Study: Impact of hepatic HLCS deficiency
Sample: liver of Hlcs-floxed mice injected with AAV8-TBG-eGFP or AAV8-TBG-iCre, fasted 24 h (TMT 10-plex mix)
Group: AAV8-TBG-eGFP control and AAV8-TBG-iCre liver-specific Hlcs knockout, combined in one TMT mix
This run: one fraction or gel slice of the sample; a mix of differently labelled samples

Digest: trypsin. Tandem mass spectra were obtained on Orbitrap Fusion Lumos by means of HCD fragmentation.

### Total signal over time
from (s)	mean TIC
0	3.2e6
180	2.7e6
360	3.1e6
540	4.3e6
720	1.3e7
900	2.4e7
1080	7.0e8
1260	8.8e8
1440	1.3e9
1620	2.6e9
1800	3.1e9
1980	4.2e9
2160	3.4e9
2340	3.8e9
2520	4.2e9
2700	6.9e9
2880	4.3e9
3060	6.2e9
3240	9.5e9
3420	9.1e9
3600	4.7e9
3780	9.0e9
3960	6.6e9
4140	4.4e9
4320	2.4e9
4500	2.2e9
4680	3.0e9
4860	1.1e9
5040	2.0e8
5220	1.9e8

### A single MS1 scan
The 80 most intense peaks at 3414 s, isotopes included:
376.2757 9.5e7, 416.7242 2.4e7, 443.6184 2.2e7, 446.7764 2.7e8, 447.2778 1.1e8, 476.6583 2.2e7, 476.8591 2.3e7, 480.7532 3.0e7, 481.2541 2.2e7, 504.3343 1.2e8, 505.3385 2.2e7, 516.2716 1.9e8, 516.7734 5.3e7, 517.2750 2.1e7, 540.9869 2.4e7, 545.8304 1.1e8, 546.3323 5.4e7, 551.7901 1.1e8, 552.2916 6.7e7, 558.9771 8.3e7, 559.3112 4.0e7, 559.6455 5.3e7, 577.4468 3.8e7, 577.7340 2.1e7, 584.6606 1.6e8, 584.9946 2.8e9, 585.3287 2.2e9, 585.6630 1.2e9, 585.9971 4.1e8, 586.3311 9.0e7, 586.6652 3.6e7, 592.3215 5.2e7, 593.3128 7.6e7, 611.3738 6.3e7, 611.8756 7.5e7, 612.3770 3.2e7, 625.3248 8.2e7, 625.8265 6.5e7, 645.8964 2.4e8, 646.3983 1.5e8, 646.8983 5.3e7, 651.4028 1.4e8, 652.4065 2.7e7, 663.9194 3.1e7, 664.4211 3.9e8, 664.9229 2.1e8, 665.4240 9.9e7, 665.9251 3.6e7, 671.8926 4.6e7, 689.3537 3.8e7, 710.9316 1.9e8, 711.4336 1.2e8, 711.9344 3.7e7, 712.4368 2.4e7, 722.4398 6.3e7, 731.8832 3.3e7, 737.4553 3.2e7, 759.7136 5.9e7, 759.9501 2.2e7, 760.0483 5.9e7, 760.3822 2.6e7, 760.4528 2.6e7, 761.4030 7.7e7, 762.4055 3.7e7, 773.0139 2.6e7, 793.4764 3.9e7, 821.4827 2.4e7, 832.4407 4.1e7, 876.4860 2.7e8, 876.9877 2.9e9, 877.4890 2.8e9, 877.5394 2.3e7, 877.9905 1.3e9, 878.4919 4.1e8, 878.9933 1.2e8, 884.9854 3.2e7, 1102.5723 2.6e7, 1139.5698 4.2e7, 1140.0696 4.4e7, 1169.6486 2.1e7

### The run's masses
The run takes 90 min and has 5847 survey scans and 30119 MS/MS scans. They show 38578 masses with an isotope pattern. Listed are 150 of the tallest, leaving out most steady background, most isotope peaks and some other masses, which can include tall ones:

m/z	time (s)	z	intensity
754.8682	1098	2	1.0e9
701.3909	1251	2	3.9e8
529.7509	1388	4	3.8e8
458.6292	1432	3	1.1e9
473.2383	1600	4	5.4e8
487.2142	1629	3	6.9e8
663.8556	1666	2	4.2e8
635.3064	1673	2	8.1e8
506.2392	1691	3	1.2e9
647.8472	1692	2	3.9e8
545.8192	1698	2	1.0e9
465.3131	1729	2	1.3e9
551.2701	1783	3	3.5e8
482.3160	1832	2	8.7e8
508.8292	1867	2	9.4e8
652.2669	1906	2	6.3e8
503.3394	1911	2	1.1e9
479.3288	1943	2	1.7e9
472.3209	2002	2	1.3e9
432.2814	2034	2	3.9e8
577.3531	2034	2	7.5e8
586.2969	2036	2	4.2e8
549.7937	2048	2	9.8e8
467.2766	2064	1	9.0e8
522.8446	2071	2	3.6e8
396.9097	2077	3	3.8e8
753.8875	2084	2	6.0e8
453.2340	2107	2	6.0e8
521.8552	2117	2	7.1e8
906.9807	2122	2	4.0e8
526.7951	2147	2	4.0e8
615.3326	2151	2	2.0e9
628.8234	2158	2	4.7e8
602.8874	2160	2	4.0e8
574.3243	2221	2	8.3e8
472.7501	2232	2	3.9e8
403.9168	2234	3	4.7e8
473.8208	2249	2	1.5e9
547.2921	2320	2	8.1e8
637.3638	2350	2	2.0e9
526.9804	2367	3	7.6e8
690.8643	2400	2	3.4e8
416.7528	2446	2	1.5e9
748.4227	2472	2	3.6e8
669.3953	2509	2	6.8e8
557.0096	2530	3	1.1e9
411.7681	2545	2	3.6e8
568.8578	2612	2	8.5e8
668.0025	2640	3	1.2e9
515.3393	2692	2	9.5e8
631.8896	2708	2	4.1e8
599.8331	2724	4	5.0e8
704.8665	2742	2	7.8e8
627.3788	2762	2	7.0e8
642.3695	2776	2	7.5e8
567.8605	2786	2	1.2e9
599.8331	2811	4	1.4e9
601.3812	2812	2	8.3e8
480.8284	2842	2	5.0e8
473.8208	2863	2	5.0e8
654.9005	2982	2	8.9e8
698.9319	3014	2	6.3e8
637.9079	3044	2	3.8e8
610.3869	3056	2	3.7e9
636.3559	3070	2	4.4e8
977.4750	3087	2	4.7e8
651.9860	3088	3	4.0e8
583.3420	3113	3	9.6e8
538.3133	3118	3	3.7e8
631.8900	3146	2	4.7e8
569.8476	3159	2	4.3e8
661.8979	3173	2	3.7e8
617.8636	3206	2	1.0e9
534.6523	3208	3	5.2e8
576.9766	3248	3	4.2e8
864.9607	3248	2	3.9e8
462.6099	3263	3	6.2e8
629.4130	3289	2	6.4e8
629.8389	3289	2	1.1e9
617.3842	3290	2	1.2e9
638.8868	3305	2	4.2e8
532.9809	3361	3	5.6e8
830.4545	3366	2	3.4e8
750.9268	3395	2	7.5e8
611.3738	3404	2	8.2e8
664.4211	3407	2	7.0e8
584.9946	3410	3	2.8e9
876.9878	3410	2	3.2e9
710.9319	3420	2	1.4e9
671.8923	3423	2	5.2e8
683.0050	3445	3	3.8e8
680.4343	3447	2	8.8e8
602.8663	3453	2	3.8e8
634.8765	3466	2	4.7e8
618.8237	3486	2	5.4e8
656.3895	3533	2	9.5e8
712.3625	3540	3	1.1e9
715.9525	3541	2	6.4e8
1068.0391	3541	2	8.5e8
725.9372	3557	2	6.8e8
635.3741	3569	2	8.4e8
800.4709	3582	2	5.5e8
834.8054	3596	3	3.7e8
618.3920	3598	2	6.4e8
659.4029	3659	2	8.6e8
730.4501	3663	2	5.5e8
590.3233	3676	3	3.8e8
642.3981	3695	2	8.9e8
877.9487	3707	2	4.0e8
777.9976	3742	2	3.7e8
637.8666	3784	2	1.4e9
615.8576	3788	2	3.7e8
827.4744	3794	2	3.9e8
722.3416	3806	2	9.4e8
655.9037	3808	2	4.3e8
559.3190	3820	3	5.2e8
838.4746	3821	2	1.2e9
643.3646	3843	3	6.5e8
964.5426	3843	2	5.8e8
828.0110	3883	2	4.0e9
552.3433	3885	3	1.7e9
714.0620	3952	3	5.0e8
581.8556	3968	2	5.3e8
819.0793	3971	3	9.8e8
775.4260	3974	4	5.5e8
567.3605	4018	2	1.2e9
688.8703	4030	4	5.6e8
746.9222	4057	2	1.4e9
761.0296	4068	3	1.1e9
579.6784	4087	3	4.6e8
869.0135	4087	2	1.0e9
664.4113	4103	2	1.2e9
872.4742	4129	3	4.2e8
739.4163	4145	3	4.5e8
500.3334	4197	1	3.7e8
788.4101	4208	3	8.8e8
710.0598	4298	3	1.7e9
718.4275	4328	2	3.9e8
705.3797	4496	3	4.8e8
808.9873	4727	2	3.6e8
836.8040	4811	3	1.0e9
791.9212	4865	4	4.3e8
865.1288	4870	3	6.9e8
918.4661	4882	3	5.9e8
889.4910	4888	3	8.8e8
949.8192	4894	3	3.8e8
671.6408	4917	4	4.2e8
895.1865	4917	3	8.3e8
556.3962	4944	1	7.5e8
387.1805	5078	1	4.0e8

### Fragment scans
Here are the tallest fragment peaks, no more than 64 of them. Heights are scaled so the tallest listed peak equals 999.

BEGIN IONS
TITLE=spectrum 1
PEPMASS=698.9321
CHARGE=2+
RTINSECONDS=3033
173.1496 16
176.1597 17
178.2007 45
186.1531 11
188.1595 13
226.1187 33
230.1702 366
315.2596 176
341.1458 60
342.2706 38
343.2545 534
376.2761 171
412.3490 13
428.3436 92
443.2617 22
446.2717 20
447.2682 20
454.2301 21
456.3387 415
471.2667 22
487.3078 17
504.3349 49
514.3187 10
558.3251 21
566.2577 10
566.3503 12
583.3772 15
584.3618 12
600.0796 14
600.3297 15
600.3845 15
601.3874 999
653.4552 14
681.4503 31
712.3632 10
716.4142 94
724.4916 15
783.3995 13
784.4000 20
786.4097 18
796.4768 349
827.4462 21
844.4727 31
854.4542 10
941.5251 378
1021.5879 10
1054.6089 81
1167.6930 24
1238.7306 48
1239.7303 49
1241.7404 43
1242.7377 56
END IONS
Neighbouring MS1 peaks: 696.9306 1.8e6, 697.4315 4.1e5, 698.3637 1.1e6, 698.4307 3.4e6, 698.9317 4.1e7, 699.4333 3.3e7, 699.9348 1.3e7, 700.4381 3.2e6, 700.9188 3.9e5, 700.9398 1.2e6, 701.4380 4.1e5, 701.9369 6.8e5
Fragment ions: 376.2761 y1, 504.3349 y2, 601.3874 y3, 716.4142 y4, 844.4727 y5, 941.5251 y6, 471.2667 y6++, 1054.6089 y7, 343.2545 b1, 456.3387 b2, 681.4503 b4, 796.4768 b5, 1021.5879 b7, 487.3078 y2-NH3, 583.3772 y3-H2O, 584.3618 y3-NH3, 827.4462 y5-NH3, 315.2596 a1, 428.3436 a2, 653.4552 a4, 226.1187 internal PQ, 341.1458 internal PQD, 454.2301 internal LPQD, 566.2577 internal PQDPQ, 230.1702 intact tag
Potential peptides:
  [+229.1629]-LLPQDPQK[+229.1629] | 99%
From: Maleylacetoacetate isomerase (Gstz1, Q9WVL0)

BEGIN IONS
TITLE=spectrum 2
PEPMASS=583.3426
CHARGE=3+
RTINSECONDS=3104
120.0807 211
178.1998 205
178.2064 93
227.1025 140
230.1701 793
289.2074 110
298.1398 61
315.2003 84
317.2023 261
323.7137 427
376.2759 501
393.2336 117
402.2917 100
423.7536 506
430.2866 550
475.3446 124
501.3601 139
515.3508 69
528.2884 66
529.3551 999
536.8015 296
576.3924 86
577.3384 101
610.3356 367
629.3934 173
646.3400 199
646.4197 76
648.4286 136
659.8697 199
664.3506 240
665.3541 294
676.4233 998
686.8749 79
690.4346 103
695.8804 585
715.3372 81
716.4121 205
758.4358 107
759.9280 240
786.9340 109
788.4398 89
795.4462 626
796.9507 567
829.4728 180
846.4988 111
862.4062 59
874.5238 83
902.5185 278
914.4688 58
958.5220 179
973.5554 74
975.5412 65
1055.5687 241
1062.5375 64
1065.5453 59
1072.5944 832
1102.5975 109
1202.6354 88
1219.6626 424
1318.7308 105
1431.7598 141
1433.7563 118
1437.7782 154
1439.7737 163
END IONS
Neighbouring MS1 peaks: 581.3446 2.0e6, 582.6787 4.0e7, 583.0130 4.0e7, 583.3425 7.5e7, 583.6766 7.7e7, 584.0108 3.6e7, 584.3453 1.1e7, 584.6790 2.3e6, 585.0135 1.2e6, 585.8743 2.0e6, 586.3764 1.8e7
Fragment ions: 376.2759 y1, 646.4197 y3, 323.7137 y3++, 846.4988 y5, 423.7536 y5++, 975.5412 y6, 1072.5944 y7, 536.8015 y7++, 1219.6626 y8, 610.3356 y8++, 1318.7308 y9, 659.8697 y9++, 716.4121 y10++, 317.2023 b1, 430.2866 b2, 529.3551 b3, 676.4233 b4, 902.5185 b6, 973.5554 b7, 1102.5975 b8, 686.8749 b10++, 515.3508 y2-NH3, 629.3934 y3-NH3, 315.2003 y3-NH3++, 758.4358 y4-NH3, 829.4728 y5-NH3, 958.5220 y6-NH3, 1055.5687 y7-NH3, 528.2884 y7-NH3++, 1202.6354 y8-NH3, 289.2074 a1, 402.2917 a2, 501.3601 a3, 648.4286 a4, 874.5238 a6, 577.3384 prec-H2O+++, 227.1025 internal PE, 298.1398 internal PEA, 120.0807 immonium F, 230.1701 intact tag
Potential peptides:
  [+229.1629]-SLVFPEAENRK[+229.1629] | 99%
From: Ornithine transcarbamylase, mitochondrial (Otc, P11725)

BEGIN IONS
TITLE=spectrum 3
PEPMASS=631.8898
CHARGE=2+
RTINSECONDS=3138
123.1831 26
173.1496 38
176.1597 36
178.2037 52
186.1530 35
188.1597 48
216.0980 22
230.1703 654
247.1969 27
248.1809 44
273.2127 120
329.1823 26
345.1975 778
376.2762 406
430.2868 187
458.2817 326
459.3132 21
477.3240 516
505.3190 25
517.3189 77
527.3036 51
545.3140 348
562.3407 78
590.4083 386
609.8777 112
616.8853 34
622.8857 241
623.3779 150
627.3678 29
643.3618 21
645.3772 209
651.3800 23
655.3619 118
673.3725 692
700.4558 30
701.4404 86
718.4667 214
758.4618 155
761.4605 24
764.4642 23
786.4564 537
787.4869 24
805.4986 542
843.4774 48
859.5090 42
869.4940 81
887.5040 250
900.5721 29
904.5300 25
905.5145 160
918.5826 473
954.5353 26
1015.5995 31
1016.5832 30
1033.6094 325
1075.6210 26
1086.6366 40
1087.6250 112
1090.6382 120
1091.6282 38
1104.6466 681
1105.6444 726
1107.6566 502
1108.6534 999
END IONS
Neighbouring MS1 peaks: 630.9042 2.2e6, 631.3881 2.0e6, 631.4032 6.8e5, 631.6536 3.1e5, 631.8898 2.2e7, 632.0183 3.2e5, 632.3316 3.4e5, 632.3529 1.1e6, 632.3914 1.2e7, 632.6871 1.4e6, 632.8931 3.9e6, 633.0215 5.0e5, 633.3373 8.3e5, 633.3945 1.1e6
Fragment ions: 376.2762 y1, 477.3240 y2, 590.4083 y3, 718.4667 y4, 805.4986 y5, 918.5826 y6, 345.1975 b1, 458.2817 b2, 545.3140 b3, 673.3725 b4, 786.4564 b5, 887.5040 b6, 459.3132 y2-H2O, 700.4558 y4-H2O, 701.4404 y4-NH3, 787.4869 y5-H2O, 900.5721 y6-H2O, 527.3036 b3-H2O, 655.3619 b4-H2O, 869.4940 b6-H2O, 430.2868 a2, 517.3189 a3, 645.3772 a4, 758.4618 a5, 859.5090 a6, 622.8857 prec-H2O++, 623.3779 prec-NH3++, 216.0980 internal SQ, 329.1823 internal LSQ, 230.1703 intact tag
Potential peptides:
  [+229.1629]-DLSQLTK[+229.1629] | 98%
From: Glycogen phosphorylase, liver form (Pygl, Q9ET01) (or a close relative)

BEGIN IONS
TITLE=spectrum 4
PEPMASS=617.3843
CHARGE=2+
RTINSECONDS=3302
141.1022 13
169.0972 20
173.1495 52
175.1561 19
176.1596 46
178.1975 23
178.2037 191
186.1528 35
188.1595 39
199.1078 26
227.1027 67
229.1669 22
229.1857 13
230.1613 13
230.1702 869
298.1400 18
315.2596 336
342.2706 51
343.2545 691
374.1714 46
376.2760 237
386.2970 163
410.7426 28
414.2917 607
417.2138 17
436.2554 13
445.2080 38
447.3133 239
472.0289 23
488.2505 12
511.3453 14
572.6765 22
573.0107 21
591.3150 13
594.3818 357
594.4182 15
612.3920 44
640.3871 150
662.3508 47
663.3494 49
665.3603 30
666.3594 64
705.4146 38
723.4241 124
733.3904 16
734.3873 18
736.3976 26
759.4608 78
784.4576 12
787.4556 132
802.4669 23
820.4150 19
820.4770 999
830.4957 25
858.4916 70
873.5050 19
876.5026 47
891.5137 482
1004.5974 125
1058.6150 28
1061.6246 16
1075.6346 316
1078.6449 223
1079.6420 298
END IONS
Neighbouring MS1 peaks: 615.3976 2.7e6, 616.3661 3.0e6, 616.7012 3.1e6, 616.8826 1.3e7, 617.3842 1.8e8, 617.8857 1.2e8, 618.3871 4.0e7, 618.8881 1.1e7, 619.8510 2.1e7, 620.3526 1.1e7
Fragment ions: 376.2760 y1, 447.3133 y2, 594.3818 y3, 723.4241 y4, 820.4770 y5, 410.7426 y5++, 891.5137 y6, 343.2545 b1, 414.2917 b2, 511.3453 b3, 640.3871 b4, 787.4556 b5, 858.4916 b6, 705.4146 y4-H2O, 802.4669 y5-H2O, 873.5050 y6-H2O, 315.2596 a1, 386.2970 a2, 612.3920 a4, 759.4608 a5, 830.4957 a6, 141.1022 internal AP-CO, 169.0972 internal AP, 199.1078 internal PE-CO, 227.1027 internal PE, 298.1400 internal APE, 374.1714 internal PEF, 445.2080 internal APEF, 230.1702 intact tag
Potential peptides:
  [+229.1629]-LAPEFAK[+229.1629] | 99%
From: Peroxiredoxin-6 (Prdx6, O08709)

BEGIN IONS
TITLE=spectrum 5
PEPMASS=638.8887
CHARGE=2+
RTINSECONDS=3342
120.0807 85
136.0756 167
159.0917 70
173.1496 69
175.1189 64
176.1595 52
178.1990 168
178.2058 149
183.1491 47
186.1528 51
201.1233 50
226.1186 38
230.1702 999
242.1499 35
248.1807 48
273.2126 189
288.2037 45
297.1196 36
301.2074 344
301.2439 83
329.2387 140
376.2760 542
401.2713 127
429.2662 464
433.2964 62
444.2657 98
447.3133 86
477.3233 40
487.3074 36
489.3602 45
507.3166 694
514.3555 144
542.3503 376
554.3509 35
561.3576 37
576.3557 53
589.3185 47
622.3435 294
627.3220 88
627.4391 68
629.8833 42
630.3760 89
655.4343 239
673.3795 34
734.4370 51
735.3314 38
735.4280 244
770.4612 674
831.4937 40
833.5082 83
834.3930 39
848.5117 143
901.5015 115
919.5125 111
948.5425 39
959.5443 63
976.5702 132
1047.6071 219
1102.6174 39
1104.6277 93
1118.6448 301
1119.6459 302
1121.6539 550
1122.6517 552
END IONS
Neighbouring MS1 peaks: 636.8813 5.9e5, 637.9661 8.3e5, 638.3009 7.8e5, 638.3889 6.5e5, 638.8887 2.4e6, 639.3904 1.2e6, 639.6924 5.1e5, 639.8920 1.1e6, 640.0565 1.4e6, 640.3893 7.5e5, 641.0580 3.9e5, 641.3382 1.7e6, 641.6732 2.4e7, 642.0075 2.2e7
Fragment ions: 376.2760 y1, 507.3166 y2, 622.3435 y3, 735.4280 y4, 848.5117 y5, 976.5702 y6, 301.2074 b1, 429.2662 b2, 542.3503 b3, 655.4343 b4, 770.4612 b5, 901.5015 b6, 959.5443 y6-NH3, 273.2126 a1, 401.2713 a2, 514.3555 a3, 627.4391 a4, 629.8833 prec-H2O++, 630.3760 prec-NH3++, 242.1499 internal QL, 230.1702 intact tag
Potential peptides:
  [+229.1629]-AQLIDMK[+229.1629] | 99%
From: Fibrinogen alpha chain (Fga, E9PV24)

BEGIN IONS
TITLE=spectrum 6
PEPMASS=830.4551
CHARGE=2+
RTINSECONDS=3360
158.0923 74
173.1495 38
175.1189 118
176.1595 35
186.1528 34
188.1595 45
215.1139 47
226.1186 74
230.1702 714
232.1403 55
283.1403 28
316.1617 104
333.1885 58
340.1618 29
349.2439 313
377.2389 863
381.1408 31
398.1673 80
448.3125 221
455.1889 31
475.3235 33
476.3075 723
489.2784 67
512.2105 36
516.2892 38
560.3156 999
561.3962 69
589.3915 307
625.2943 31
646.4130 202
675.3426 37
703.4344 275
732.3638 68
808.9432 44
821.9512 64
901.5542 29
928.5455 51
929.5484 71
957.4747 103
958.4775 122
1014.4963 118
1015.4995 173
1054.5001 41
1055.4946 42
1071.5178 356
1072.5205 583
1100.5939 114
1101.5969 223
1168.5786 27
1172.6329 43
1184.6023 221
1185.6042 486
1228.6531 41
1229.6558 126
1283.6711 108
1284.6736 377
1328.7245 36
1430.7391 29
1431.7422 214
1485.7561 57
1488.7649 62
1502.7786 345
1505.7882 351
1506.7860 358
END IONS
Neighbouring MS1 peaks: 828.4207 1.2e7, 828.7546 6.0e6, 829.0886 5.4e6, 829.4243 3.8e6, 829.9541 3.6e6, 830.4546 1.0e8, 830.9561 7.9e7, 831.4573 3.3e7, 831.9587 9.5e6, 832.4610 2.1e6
Fragment ions: 175.1189 y1, 232.1403 y2, 333.1885 y3, 489.2784 y5, 560.3156 y6, 675.3426 y7, 732.3638 y8, 957.4747 y10, 1014.4963 y11, 1071.5178 y12, 1184.6023 y13, 1283.6711 y14, 377.2389 b1, 476.3075 b2, 589.3915 b3, 646.4130 b4, 703.4344 b5, 928.5455 b7, 1100.5939 b9, 1228.6531 b11, 158.0923 y1-NH3, 215.1139 y2-NH3, 316.1617 y3-NH3, 1054.5001 y12-NH3, 349.2439 a1, 448.3125 a2, 561.3962 a3, 226.1186 internal PQ, 283.1403 internal GPQ, 340.1618 internal GGPQ, 398.1673 internal PQGD, 230.1702 intact tag, 958.4775 y10 isotope, 1055.4946 y12-NH3 isotope
Potential peptides:
  [+229.1629]-FVIGGPQGDAGVTGR | 99%
From: S-adenosylmethionine synthase isoform type-1 (Mat1a, Q91X83)

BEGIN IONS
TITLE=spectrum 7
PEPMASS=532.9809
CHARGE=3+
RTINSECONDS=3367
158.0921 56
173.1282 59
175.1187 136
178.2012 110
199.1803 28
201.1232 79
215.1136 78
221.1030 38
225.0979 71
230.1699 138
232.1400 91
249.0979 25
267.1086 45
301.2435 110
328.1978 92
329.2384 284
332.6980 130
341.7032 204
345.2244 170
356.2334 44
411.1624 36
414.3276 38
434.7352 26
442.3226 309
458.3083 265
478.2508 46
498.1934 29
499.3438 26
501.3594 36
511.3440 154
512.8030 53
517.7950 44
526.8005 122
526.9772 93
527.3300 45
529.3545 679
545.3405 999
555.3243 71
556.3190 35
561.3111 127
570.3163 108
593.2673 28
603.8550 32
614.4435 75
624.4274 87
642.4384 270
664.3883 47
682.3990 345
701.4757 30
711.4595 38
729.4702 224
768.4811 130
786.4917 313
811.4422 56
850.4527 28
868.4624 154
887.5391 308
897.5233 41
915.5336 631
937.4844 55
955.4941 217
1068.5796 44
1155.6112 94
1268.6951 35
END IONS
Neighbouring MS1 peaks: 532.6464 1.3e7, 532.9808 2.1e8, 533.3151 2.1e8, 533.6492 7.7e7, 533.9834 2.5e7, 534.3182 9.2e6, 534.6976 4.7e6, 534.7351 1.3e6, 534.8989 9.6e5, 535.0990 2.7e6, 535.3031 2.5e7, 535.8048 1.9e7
Fragment ions: 175.1187 y1, 232.1400 y2, 345.2244 y3, 458.3083 y4, 545.3405 y5, 682.3990 y6, 341.7032 y6++, 811.4422 y7, 868.4624 y8, 434.7352 y8++, 955.4941 y9, 478.2508 y9++, 1068.5796 y10, 1155.6112 y11, 1268.6951 y12, 329.2384 b1, 442.3226 b2, 529.3545 b3, 642.4384 b4, 729.4702 b5, 786.4917 b6, 915.5336 b7, 526.8005 b8++, 570.3163 b9++, 158.0921 y1-NH3, 215.1136 y2-NH3, 328.1978 y3-NH3, 527.3300 y5-H2O, 664.3883 y6-H2O, 332.6980 y6-H2O++, 850.4527 y8-H2O, 937.4844 y9-H2O, 511.3440 b3-H2O, 624.4274 b4-H2O, 711.4595 b5-H2O, 768.4811 b6-H2O, 897.5233 b7-H2O, 517.7950 b8-H2O++, 561.3111 b9-H2O++, 301.2435 a1, 414.3276 a2, 501.3594 a3, 614.4435 a4, 701.4757 a5, 887.5391 a7, 526.9772 prec-H2O+++, 173.1282 internal IS-CO, 201.1232 internal IS, 225.0979 internal HS, 249.0979 internal EH-H2O, 267.1086 internal EH, 411.1624 internal SGEH, 230.1699 intact tag
Potential peptides:
  [+229.1629]-VISLSGEHSIIGR | 99%
From: Superoxide dismutase [Cu-Zn] (Sod1, P08228)

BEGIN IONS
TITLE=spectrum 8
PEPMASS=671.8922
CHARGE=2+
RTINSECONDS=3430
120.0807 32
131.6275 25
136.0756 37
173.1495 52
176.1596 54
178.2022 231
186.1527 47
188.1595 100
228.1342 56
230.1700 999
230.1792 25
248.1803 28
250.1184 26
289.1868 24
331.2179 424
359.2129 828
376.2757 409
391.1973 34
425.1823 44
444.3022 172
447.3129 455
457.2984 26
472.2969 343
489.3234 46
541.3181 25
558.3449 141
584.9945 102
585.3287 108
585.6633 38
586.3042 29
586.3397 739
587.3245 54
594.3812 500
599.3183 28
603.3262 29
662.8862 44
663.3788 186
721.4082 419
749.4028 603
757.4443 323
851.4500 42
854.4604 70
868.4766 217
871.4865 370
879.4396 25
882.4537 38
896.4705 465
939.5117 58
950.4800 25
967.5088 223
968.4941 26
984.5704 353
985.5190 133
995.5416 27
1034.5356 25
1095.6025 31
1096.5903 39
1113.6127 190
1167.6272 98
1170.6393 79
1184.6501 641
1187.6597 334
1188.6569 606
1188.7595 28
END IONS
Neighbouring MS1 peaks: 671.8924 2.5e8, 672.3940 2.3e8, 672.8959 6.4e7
Fragment ions: 376.2757 y1, 447.3129 y2, 594.3812 y3, 757.4443 y4, 871.4865 y5, 984.5704 y6, 359.2129 b1, 472.2969 b2, 586.3397 b3, 749.4028 b4, 896.4705 b5, 967.5088 b6, 854.4604 y5-NH3, 879.4396 b5-NH3, 950.4800 b6-NH3, 331.2179 a1, 444.3022 a2, 558.3449 a3, 721.4082 a4, 868.4766 a5, 939.5117 a6, 662.8862 prec-H2O++, 663.3788 prec-NH3++, 228.1342 internal LN, 391.1973 internal LNY, 425.1823 internal NYF, 120.0807 immonium F, 136.0756 immonium Y, 230.1700 intact tag
Potential peptides:
  [+229.1629]-ELNYFAK[+229.1629] | 99%
From: Phosphoglycerate kinase 1 (Pgk1, P09411)

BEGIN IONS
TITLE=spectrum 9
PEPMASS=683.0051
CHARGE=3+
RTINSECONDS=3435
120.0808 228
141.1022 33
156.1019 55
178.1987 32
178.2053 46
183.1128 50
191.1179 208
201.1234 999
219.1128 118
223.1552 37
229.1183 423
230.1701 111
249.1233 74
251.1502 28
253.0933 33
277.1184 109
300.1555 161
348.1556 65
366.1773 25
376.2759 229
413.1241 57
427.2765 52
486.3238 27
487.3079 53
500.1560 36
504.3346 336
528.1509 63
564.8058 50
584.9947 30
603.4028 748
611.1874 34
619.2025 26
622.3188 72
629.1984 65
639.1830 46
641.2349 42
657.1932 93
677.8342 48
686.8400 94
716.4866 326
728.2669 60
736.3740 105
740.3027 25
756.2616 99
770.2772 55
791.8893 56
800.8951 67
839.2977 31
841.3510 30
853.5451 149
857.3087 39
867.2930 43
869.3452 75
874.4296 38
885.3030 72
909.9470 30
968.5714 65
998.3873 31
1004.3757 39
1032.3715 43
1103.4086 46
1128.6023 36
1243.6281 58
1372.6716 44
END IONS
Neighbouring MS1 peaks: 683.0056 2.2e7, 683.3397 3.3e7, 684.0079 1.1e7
Fragment ions: 376.2759 y1, 504.3346 y2, 603.4028 y3, 716.4866 y4, 853.5451 y5, 427.2765 y5++, 968.5714 y6, 1128.6023 y7, 564.8058 y7++, 1243.6281 y8, 622.3188 y8++, 1372.6716 y9, 686.8400 y9++, 736.3740 y10++, 800.8951 y11++, 874.4296 y12++, 909.9470 y13++, 229.1183 b2, 300.1555 b3, 486.3238 y2-H2O, 487.3079 y2-NH3, 677.8342 y9-H2O++, 791.8893 y11-H2O++, 201.1234 a2, 191.1179 internal AF-CO, 219.1128 internal AF, 223.1552 internal HI-CO, 249.1233 internal FE-CO, 251.1502 internal HI, 253.0933 internal DH, 277.1184 internal FE, 348.1556 internal AFE, 366.1773 internal DHI, 413.1241 internal C[+57.0215]DH, 528.1509 internal DC[+57.0215]DH, 120.0808 immonium F, 230.1701 intact tag
Potential peptides:
  DIAFEVEDC[+57.0215]DHIVQK[+229.1629] | 99%
From: 4-hydroxyphenylpyruvate dioxygenase (Hpd, P49429)

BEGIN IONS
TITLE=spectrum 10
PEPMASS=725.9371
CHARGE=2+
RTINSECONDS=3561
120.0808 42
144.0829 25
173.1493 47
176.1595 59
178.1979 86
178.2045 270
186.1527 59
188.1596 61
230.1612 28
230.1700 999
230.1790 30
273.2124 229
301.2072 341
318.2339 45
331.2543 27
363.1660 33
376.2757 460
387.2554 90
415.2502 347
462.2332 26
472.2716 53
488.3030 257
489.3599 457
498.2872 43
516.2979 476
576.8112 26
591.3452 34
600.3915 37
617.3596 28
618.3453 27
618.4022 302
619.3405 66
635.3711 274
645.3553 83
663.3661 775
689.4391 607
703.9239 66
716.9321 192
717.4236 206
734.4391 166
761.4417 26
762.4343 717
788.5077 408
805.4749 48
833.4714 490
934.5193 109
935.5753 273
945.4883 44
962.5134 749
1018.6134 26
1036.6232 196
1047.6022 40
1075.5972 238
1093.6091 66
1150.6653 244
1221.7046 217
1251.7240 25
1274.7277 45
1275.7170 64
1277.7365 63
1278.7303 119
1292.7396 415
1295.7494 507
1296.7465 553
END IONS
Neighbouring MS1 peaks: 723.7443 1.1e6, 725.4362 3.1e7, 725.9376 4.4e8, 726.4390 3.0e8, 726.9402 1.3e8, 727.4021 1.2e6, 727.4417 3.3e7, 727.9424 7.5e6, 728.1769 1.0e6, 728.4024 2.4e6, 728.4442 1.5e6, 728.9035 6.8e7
Fragment ions: 376.2757 y1, 489.3599 y2, 618.4022 y3, 689.4391 y4, 788.5077 y5, 935.5753 y6, 1036.6232 y7, 1150.6653 y8, 301.2072 b1, 415.2502 b2, 516.2979 b3, 663.3661 b4, 762.4343 b5, 833.4714 b6, 962.5134 b7, 1075.5972 b8, 600.3915 y3-H2O, 1018.6134 y7-H2O, 498.2872 b3-H2O, 645.3553 b4-H2O, 945.4883 b7-NH3, 273.2124 a1, 387.2554 a2, 488.3030 a3, 635.3711 a4, 734.4391 a5, 805.4749 a6, 934.5193 a7, 1047.6022 a8, 716.9321 prec-H2O++, 717.4236 prec-NH3++, 363.1660 internal NTF, 462.2332 internal NTFV, 120.0808 immonium F, 230.1700 intact tag
Potential peptides:
  [+229.1629]-ANTFVAELK[+229.1629] | 99%
From: Malate dehydrogenase, mitochondrial (Mdh2, P08249)

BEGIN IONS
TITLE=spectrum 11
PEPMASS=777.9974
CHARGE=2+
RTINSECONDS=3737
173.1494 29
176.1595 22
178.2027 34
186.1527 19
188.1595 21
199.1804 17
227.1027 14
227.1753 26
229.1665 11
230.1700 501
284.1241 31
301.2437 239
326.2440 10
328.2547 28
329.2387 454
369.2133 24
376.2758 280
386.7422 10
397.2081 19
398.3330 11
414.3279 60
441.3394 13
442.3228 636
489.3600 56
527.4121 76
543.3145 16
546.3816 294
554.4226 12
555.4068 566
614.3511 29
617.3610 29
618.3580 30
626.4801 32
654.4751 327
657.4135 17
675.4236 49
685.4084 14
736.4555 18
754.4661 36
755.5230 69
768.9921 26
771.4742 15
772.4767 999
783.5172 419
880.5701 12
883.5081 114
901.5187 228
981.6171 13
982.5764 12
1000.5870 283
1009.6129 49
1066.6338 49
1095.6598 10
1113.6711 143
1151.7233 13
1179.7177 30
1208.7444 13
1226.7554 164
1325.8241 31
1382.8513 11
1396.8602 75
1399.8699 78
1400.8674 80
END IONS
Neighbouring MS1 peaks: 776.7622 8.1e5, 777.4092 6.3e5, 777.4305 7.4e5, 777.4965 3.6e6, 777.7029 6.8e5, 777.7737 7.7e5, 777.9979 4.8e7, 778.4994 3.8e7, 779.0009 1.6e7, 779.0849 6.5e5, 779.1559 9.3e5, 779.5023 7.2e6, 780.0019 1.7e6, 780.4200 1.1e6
Fragment ions: 376.2758 y1, 489.3600 y2, 546.3816 y3, 675.4236 y4, 772.4767 y5, 386.7422 y5++, 901.5187 y6, 1000.5870 y7, 1113.6711 y8, 1226.7554 y9, 329.2387 b1, 442.3228 b2, 555.4068 b3, 654.4751 b4, 783.5172 b5, 880.5701 b6, 1009.6129 b7, 1066.6338 b8, 1179.7177 b9, 657.4135 y4-H2O, 754.4661 y5-H2O, 883.5081 y6-H2O, 982.5764 y7-H2O, 1095.6598 y8-H2O, 1208.7444 y9-H2O, 301.2437 a1, 414.3279 a2, 527.4121 a3, 626.4801 a4, 755.5230 a5, 981.6171 a7, 1151.7233 a9, 768.9921 prec-H2O++, 199.1804 internal LI-CO, 227.1027 internal EP, 227.1753 internal LI, 284.1241 internal PEG, 326.2440 internal LIV, 397.2081 internal PEGI, 230.1700 intact tag
Potential peptides:
  [+229.1629]-VLIVEPEGIK[+229.1629] | 99%
From: Murinoglobulin-1 (Mug1, P28665) (or a close relative)

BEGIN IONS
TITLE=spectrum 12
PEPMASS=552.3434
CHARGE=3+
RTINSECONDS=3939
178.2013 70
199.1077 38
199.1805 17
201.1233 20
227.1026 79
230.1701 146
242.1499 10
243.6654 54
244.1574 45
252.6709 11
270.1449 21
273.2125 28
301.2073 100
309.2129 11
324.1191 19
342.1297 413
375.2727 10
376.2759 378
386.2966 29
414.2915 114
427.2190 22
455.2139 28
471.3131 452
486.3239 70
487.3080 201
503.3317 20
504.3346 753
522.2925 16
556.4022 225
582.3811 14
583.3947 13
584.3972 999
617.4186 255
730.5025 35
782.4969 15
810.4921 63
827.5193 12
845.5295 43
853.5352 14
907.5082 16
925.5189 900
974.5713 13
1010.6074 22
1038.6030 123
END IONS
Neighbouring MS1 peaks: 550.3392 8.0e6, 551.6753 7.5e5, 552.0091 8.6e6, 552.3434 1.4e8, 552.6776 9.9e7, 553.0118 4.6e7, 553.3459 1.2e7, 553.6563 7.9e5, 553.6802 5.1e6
Fragment ions: 376.2759 y1, 504.3346 y2, 252.6709 y2++, 617.4186 y3, 309.2129 y3++, 730.5025 y4, 845.5295 y5, 974.5713 y6, 301.2073 b1, 414.2915 b2, 471.3131 b3, 584.3972 b4, 810.4921 b6, 925.5189 b7, 1038.6030 b8, 486.3239 y2-H2O, 487.3080 y2-NH3, 244.1574 y2-NH3++, 827.5193 y5-H2O, 907.5082 b7-H2O, 273.2125 a1, 386.2966 a2, 556.4022 a4, 782.4969 a6, 1010.6074 a8, 199.1077 internal PE-CO, 227.1026 internal PE, 242.1499 internal IQ, 324.1191 internal PED-H2O, 342.1297 internal PED, 455.2139 internal LPED, 230.1701 intact tag
Potential peptides:
  [+229.1629]-AIGLPEDLIQK[+229.1629] | 99%
From: Fatty acid-binding protein, liver (Fabp1, P12710)

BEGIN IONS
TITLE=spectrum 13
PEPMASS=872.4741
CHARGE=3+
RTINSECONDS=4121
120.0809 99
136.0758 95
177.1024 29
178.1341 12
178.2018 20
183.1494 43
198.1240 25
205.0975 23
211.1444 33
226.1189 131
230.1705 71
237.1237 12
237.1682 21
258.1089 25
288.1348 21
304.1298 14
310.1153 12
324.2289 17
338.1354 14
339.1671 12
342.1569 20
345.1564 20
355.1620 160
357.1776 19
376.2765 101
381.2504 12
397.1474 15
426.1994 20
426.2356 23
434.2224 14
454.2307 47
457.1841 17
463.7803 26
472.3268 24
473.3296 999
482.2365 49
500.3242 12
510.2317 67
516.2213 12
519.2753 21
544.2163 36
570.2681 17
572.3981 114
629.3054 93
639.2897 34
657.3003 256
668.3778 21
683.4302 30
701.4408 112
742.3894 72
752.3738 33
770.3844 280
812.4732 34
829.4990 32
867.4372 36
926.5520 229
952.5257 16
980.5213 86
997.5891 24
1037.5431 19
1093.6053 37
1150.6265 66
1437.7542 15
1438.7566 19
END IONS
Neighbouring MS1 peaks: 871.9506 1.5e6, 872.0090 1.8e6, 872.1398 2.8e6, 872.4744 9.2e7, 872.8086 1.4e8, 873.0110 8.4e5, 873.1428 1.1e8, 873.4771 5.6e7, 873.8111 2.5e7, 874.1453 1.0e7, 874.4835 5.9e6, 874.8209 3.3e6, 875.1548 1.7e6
Fragment ions: 376.2765 y1, 473.3296 y2, 237.1682 y2++, 572.3981 y3, 701.4408 y4, 829.4990 y5, 926.5520 y6, 463.7803 y6++, 997.5891 y7, 510.2317 b5, 657.3003 b6, 770.3844 b7, 867.4372 b8, 434.2224 b8++, 980.5213 b9, 1093.6053 b10, 1150.6265 b11, 683.4302 y4-H2O, 812.4732 y5-NH3, 355.1620 b4-H2O, 639.2897 b6-H2O, 752.3738 b7-H2O, 1437.7542 b14-H2O, 482.2365 a5, 629.3054 a6, 742.3894 a7, 952.5257 a9, 177.1024 internal GF-CO, 183.1494 internal IP-CO, 198.1240 internal PQ-CO, 205.0975 internal GF, 211.1444 internal IP, 226.1189 internal PQ, 258.1089 internal QE, 310.1153 internal DGH, 324.2289 internal IPI, 339.1671 internal QEV-H2O, 342.1569 internal GHF, 357.1776 internal QEV, 381.2504 internal PILG, 397.1474 internal SDGH, 426.1994 internal APQE, 454.2307 internal PQEV, 457.1841 internal DGHF, 120.0809 immonium F, 136.0758 immonium Y, 230.1705 intact tag, 1438.7566 b14-H2O isotope
Potential peptides:
  LSDGHFIPILGFGTYAPQEVPK[+229.1629] | 99%
From: Estradiol 17 beta-dehydrogenase 5 (Akr1c6, P70694)

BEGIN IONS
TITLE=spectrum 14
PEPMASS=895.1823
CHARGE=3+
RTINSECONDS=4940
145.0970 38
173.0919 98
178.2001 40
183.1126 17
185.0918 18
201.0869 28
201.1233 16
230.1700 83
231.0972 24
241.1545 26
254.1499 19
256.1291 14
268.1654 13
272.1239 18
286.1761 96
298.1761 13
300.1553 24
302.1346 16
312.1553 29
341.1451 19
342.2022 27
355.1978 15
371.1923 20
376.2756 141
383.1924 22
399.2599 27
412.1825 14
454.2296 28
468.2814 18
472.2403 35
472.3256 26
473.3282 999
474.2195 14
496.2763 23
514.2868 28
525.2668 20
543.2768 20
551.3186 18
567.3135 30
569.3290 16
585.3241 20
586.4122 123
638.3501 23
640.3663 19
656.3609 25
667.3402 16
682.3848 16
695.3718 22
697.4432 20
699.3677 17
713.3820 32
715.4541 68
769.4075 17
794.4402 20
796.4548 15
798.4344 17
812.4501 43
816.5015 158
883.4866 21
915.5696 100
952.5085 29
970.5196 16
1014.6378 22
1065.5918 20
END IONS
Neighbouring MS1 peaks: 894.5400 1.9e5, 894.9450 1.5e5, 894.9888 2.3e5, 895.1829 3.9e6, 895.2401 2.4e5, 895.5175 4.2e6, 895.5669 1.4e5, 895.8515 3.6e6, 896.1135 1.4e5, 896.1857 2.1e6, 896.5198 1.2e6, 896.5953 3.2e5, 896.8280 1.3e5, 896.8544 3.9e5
Fragment ions: 376.2756 y1, 473.3282 y2, 586.4122 y3, 715.4541 y4, 816.5015 y5, 915.5696 y6, 1014.6378 y7, 173.0919 b2, 286.1761 b3, 399.2599 b4, 514.2868 b5, 585.3241 b6, 656.3609 b7, 713.3820 b8, 812.4501 b9, 883.4866 b10, 970.5196 b11, 697.4432 y4-H2O, 268.1654 b3-H2O, 496.2763 b5-H2O, 567.3135 b6-H2O, 638.3501 b7-H2O, 695.3718 b8-H2O, 794.4402 b9-H2O, 952.5085 b11-H2O, 1065.5918 b12-H2O, 145.0970 a2, 183.1126 internal SL-H2O, 201.0869 internal AE, 201.1233 internal SL, 231.0972 internal TE, 272.1239 internal AEA, 300.1553 internal LDA, 302.1346 internal TAE, 342.2022 internal LLD, 371.1923 internal LDAA, 230.1700 intact tag
Potential peptides:
  TALLDAAGVASLLTTAEAVVTEIPK[+229.1629] | 99%
From: 60 kDa heat shock protein, mitochondrial (Hspd1, P63038)

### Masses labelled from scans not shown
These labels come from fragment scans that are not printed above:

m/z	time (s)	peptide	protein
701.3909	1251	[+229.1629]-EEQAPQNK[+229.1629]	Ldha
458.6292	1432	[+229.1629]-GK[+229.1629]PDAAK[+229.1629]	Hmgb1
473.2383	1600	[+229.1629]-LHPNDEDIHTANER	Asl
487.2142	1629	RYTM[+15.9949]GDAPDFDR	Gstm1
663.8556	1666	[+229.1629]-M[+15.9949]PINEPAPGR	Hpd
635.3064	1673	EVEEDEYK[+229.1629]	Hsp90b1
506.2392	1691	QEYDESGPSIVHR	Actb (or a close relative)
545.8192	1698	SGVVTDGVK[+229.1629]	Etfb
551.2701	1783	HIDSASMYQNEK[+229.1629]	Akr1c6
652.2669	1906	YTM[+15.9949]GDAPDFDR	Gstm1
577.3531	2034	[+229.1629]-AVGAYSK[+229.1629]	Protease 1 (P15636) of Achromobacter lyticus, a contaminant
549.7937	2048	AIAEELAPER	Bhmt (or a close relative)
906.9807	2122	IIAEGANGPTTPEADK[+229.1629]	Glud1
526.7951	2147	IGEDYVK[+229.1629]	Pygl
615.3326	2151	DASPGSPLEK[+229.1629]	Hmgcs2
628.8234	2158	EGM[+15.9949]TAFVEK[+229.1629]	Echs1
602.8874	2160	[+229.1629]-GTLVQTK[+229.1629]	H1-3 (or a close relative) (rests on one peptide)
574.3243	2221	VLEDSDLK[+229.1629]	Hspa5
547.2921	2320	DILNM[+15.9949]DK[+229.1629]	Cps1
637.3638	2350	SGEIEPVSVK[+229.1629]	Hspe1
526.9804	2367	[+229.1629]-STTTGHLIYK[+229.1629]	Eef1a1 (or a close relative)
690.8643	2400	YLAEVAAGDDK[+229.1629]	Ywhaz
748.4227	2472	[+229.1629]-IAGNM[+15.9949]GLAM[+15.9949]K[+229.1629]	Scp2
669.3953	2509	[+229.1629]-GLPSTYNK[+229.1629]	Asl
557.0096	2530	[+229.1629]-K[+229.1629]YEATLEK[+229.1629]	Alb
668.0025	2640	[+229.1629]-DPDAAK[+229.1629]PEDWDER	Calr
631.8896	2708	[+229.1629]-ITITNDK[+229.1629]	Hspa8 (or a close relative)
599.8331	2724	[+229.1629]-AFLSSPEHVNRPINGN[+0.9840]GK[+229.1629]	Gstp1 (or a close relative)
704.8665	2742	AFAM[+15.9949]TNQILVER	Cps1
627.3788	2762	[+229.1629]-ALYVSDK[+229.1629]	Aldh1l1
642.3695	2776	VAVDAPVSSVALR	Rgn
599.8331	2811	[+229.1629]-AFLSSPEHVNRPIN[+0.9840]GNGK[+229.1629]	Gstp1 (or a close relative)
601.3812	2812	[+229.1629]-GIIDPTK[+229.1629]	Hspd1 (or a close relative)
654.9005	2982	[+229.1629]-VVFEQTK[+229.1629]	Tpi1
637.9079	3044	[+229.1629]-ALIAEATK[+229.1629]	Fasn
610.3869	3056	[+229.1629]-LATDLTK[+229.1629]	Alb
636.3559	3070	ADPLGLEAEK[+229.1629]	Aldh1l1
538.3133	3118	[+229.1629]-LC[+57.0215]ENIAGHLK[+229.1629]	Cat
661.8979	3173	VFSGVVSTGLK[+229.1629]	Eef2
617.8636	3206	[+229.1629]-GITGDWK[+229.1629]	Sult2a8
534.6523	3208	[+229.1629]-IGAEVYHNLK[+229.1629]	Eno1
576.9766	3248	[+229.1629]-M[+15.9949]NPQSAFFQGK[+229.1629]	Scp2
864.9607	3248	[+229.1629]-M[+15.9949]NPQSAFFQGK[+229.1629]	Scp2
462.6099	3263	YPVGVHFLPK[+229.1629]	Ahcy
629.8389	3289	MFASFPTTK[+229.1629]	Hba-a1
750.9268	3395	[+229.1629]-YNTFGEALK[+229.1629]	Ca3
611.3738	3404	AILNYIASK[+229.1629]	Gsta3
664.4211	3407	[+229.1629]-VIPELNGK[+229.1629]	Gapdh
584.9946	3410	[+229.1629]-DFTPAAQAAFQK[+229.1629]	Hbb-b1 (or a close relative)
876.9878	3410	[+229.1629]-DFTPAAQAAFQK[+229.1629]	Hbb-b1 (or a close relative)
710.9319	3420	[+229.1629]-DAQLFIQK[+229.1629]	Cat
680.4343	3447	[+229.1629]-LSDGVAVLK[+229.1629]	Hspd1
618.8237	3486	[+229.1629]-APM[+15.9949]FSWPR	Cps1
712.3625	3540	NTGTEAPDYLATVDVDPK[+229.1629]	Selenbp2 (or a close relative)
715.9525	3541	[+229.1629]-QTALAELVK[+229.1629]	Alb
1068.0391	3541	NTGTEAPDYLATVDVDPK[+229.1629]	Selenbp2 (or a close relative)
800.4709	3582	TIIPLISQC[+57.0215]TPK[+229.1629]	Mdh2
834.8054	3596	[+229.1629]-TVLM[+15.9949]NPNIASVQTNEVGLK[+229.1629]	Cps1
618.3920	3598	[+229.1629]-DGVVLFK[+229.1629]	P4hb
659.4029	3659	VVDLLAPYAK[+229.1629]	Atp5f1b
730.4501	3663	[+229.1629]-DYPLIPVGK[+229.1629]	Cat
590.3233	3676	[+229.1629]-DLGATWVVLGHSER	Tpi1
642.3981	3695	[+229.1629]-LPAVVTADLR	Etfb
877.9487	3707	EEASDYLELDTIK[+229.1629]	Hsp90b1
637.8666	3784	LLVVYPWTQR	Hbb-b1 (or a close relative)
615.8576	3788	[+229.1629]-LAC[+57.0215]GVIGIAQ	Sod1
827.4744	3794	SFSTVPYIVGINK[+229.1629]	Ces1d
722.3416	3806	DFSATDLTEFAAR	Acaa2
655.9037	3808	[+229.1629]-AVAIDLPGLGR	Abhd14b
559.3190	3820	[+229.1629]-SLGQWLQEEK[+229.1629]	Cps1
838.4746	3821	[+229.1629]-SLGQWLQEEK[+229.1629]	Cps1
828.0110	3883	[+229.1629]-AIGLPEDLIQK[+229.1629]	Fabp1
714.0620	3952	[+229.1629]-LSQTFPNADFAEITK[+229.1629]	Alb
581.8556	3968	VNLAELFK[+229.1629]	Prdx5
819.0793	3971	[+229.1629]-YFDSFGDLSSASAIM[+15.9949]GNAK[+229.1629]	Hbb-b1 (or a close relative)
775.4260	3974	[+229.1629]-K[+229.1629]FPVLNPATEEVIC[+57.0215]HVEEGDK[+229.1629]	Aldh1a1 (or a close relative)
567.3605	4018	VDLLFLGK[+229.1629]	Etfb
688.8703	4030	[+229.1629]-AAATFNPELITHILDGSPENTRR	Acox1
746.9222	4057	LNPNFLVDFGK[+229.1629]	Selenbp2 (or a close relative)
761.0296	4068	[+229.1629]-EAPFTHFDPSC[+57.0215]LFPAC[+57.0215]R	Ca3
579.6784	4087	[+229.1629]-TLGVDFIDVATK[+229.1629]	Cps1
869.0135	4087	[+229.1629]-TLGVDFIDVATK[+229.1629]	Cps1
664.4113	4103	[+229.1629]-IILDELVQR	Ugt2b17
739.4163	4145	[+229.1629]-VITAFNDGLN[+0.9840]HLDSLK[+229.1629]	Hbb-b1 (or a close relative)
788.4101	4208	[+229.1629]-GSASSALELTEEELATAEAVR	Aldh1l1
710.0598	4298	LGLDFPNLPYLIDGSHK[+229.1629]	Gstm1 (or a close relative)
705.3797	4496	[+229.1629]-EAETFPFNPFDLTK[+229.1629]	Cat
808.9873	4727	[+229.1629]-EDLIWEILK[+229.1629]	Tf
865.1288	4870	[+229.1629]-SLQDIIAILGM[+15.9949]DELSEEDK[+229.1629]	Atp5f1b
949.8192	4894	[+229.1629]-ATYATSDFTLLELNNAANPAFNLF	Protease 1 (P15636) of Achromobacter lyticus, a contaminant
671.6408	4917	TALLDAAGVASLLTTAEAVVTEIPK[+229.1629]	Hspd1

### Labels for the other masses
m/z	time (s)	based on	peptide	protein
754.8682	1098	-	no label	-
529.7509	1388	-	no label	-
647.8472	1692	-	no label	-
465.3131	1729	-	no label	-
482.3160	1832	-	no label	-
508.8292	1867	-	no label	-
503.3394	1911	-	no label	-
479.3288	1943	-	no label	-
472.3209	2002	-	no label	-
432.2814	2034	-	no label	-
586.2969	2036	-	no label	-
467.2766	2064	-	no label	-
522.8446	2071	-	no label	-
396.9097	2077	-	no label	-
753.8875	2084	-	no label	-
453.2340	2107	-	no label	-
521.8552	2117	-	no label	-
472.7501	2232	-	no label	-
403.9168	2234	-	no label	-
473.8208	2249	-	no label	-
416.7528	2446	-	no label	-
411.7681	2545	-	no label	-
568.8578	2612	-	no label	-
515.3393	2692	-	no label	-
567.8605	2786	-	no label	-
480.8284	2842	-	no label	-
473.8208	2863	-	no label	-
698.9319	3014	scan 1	[+229.1629]-LLPQDPQK[+229.1629]	Gstz1
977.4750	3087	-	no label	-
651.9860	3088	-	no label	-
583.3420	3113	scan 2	[+229.1629]-SLVFPEAENRK[+229.1629]	Otc
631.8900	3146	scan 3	[+229.1629]-DLSQLTK[+229.1629]	Pygl (or a close relative)
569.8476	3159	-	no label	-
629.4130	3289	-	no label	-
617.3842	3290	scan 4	[+229.1629]-LAPEFAK[+229.1629]	Prdx6
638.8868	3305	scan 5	[+229.1629]-AQLIDMK[+229.1629]	Fga
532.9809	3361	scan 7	[+229.1629]-VISLSGEHSIIGR	Sod1
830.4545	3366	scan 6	[+229.1629]-FVIGGPQGDAGVTGR	Mat1a
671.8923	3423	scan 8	[+229.1629]-ELNYFAK[+229.1629]	Pgk1
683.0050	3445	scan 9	DIAFEVEDC[+57.0215]DHIVQK[+229.1629]	Hpd
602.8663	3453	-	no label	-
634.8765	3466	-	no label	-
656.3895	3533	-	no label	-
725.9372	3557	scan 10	[+229.1629]-ANTFVAELK[+229.1629]	Mdh2
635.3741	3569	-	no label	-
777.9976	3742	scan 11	[+229.1629]-VLIVEPEGIK[+229.1629]	Mug1 (or a close relative)
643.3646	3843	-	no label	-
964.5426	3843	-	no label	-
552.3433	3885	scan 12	[+229.1629]-AIGLPEDLIQK[+229.1629]	Fabp1
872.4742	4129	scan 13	LSDGHFIPILGFGTYAPQEVPK[+229.1629]	Akr1c6
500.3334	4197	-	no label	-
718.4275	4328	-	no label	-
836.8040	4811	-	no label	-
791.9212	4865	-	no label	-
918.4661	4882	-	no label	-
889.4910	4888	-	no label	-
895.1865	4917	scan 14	TALLDAAGVASLLTTAEAVVTEIPK[+229.1629]	Hspd1
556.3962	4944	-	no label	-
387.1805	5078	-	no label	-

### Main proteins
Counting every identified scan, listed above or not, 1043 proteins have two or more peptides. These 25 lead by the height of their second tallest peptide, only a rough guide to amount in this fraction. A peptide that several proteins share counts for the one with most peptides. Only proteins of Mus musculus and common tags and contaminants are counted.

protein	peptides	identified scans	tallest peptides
Hemoglobin subunit beta-1 (Hbb-b1, P02088)	16	217	3.2e9 1.4e9 9.8e8
Actin, cytoplasmic 1 (Actb, P60710)	8	27	1.2e9 1.2e9 2.7e8
Albumin (Alb, P07724)	29	101	3.7e9 1.1e9 6.4e8
Selenium-binding protein 2 (Selenbp2, Q63836)	10	32	1.4e9 1.1e9 1.9e8
Carbamoyl-phosphate synthase [ammonia], mitochondrial (Cps1, Q8C196)	40	286	1.2e9 1.0e9 8.1e8
Electron transfer flavoprotein subunit beta (Etfb, Q9DCW4)	3	11	1.2e9 1.0e9 8.9e8
60 kDa heat shock protein, mitochondrial (Hspd1, P63038)	10	113	8.8e8 8.3e8 8.3e8
Elongation factor 1-alpha 1 (Eef1a1, P10126)	5	30	9.5e8 7.6e8 2.2e8
Carbonic anhydrase 3 (Ca3, P16015)	8	30	1.1e9 7.5e8 1.0e8
Cytosolic 10-formyltetrahydrofolate dehydrogenase (Aldh1l1, Q8R0Y6)	19	120	8.8e8 7.0e8 4.4e8
Glutathione S-transferase Mu 1 (Gstm1, P10649)	10	46	1.7e9 6.9e8 6.3e8
ATP synthase F(1) complex catalytic subunit beta, mitochondrial (Atp5f1b, P56480)	11	35	8.6e8 6.9e8 1.4e8
Adenosylhomocysteinase (Ahcy, P50247)	8	45	9.8e8 6.2e8 2.0e8
Catalase (Cat, P24270)	16	44	1.4e9 5.5e8 4.8e8
Malate dehydrogenase, mitochondrial (Mdh2, P08249)	9	30	6.8e8 5.5e8 2.2e8
Argininosuccinate lyase (Asl, Q91YI0)	12	33	6.8e8 5.4e8 2.8e8
Heat shock cognate 71 kDa protein (Hspa8, P63017)	14	67	1.5e9 4.6e8 4.1e8
Endoplasmin (Hsp90b1, P08113)	13	34	8.1e8 4.0e8 1.5e8
Glycogen phosphorylase, liver form (Pygl, Q9ET01)	15	30	4.7e8 4.0e8 8.3e7
4-hydroxyphenylpyruvate dioxygenase (Hpd, P49429)	5	45	4.2e8 3.8e8 2.8e8
Protease 1 (P15636, Achromobacter lyticus), a common contaminant	9	40	7.5e8 3.8e8 2.5e7
Triosephosphate isomerase (Tpi1, P17751)	6	26	8.9e8 3.8e8 9.7e6
Superoxide dismutase [Cu-Zn] (Sod1, P08228)	3	8	5.6e8 3.7e8 5.8e6
Sterol carrier protein 2 (Scp2, P32020)	7	32	4.2e8 3.6e8 1.5e8
Estradiol 17 beta-dehydrogenase 5 (Akr1c6, P70694)	5	29	4.2e8 3.5e8 2.8e8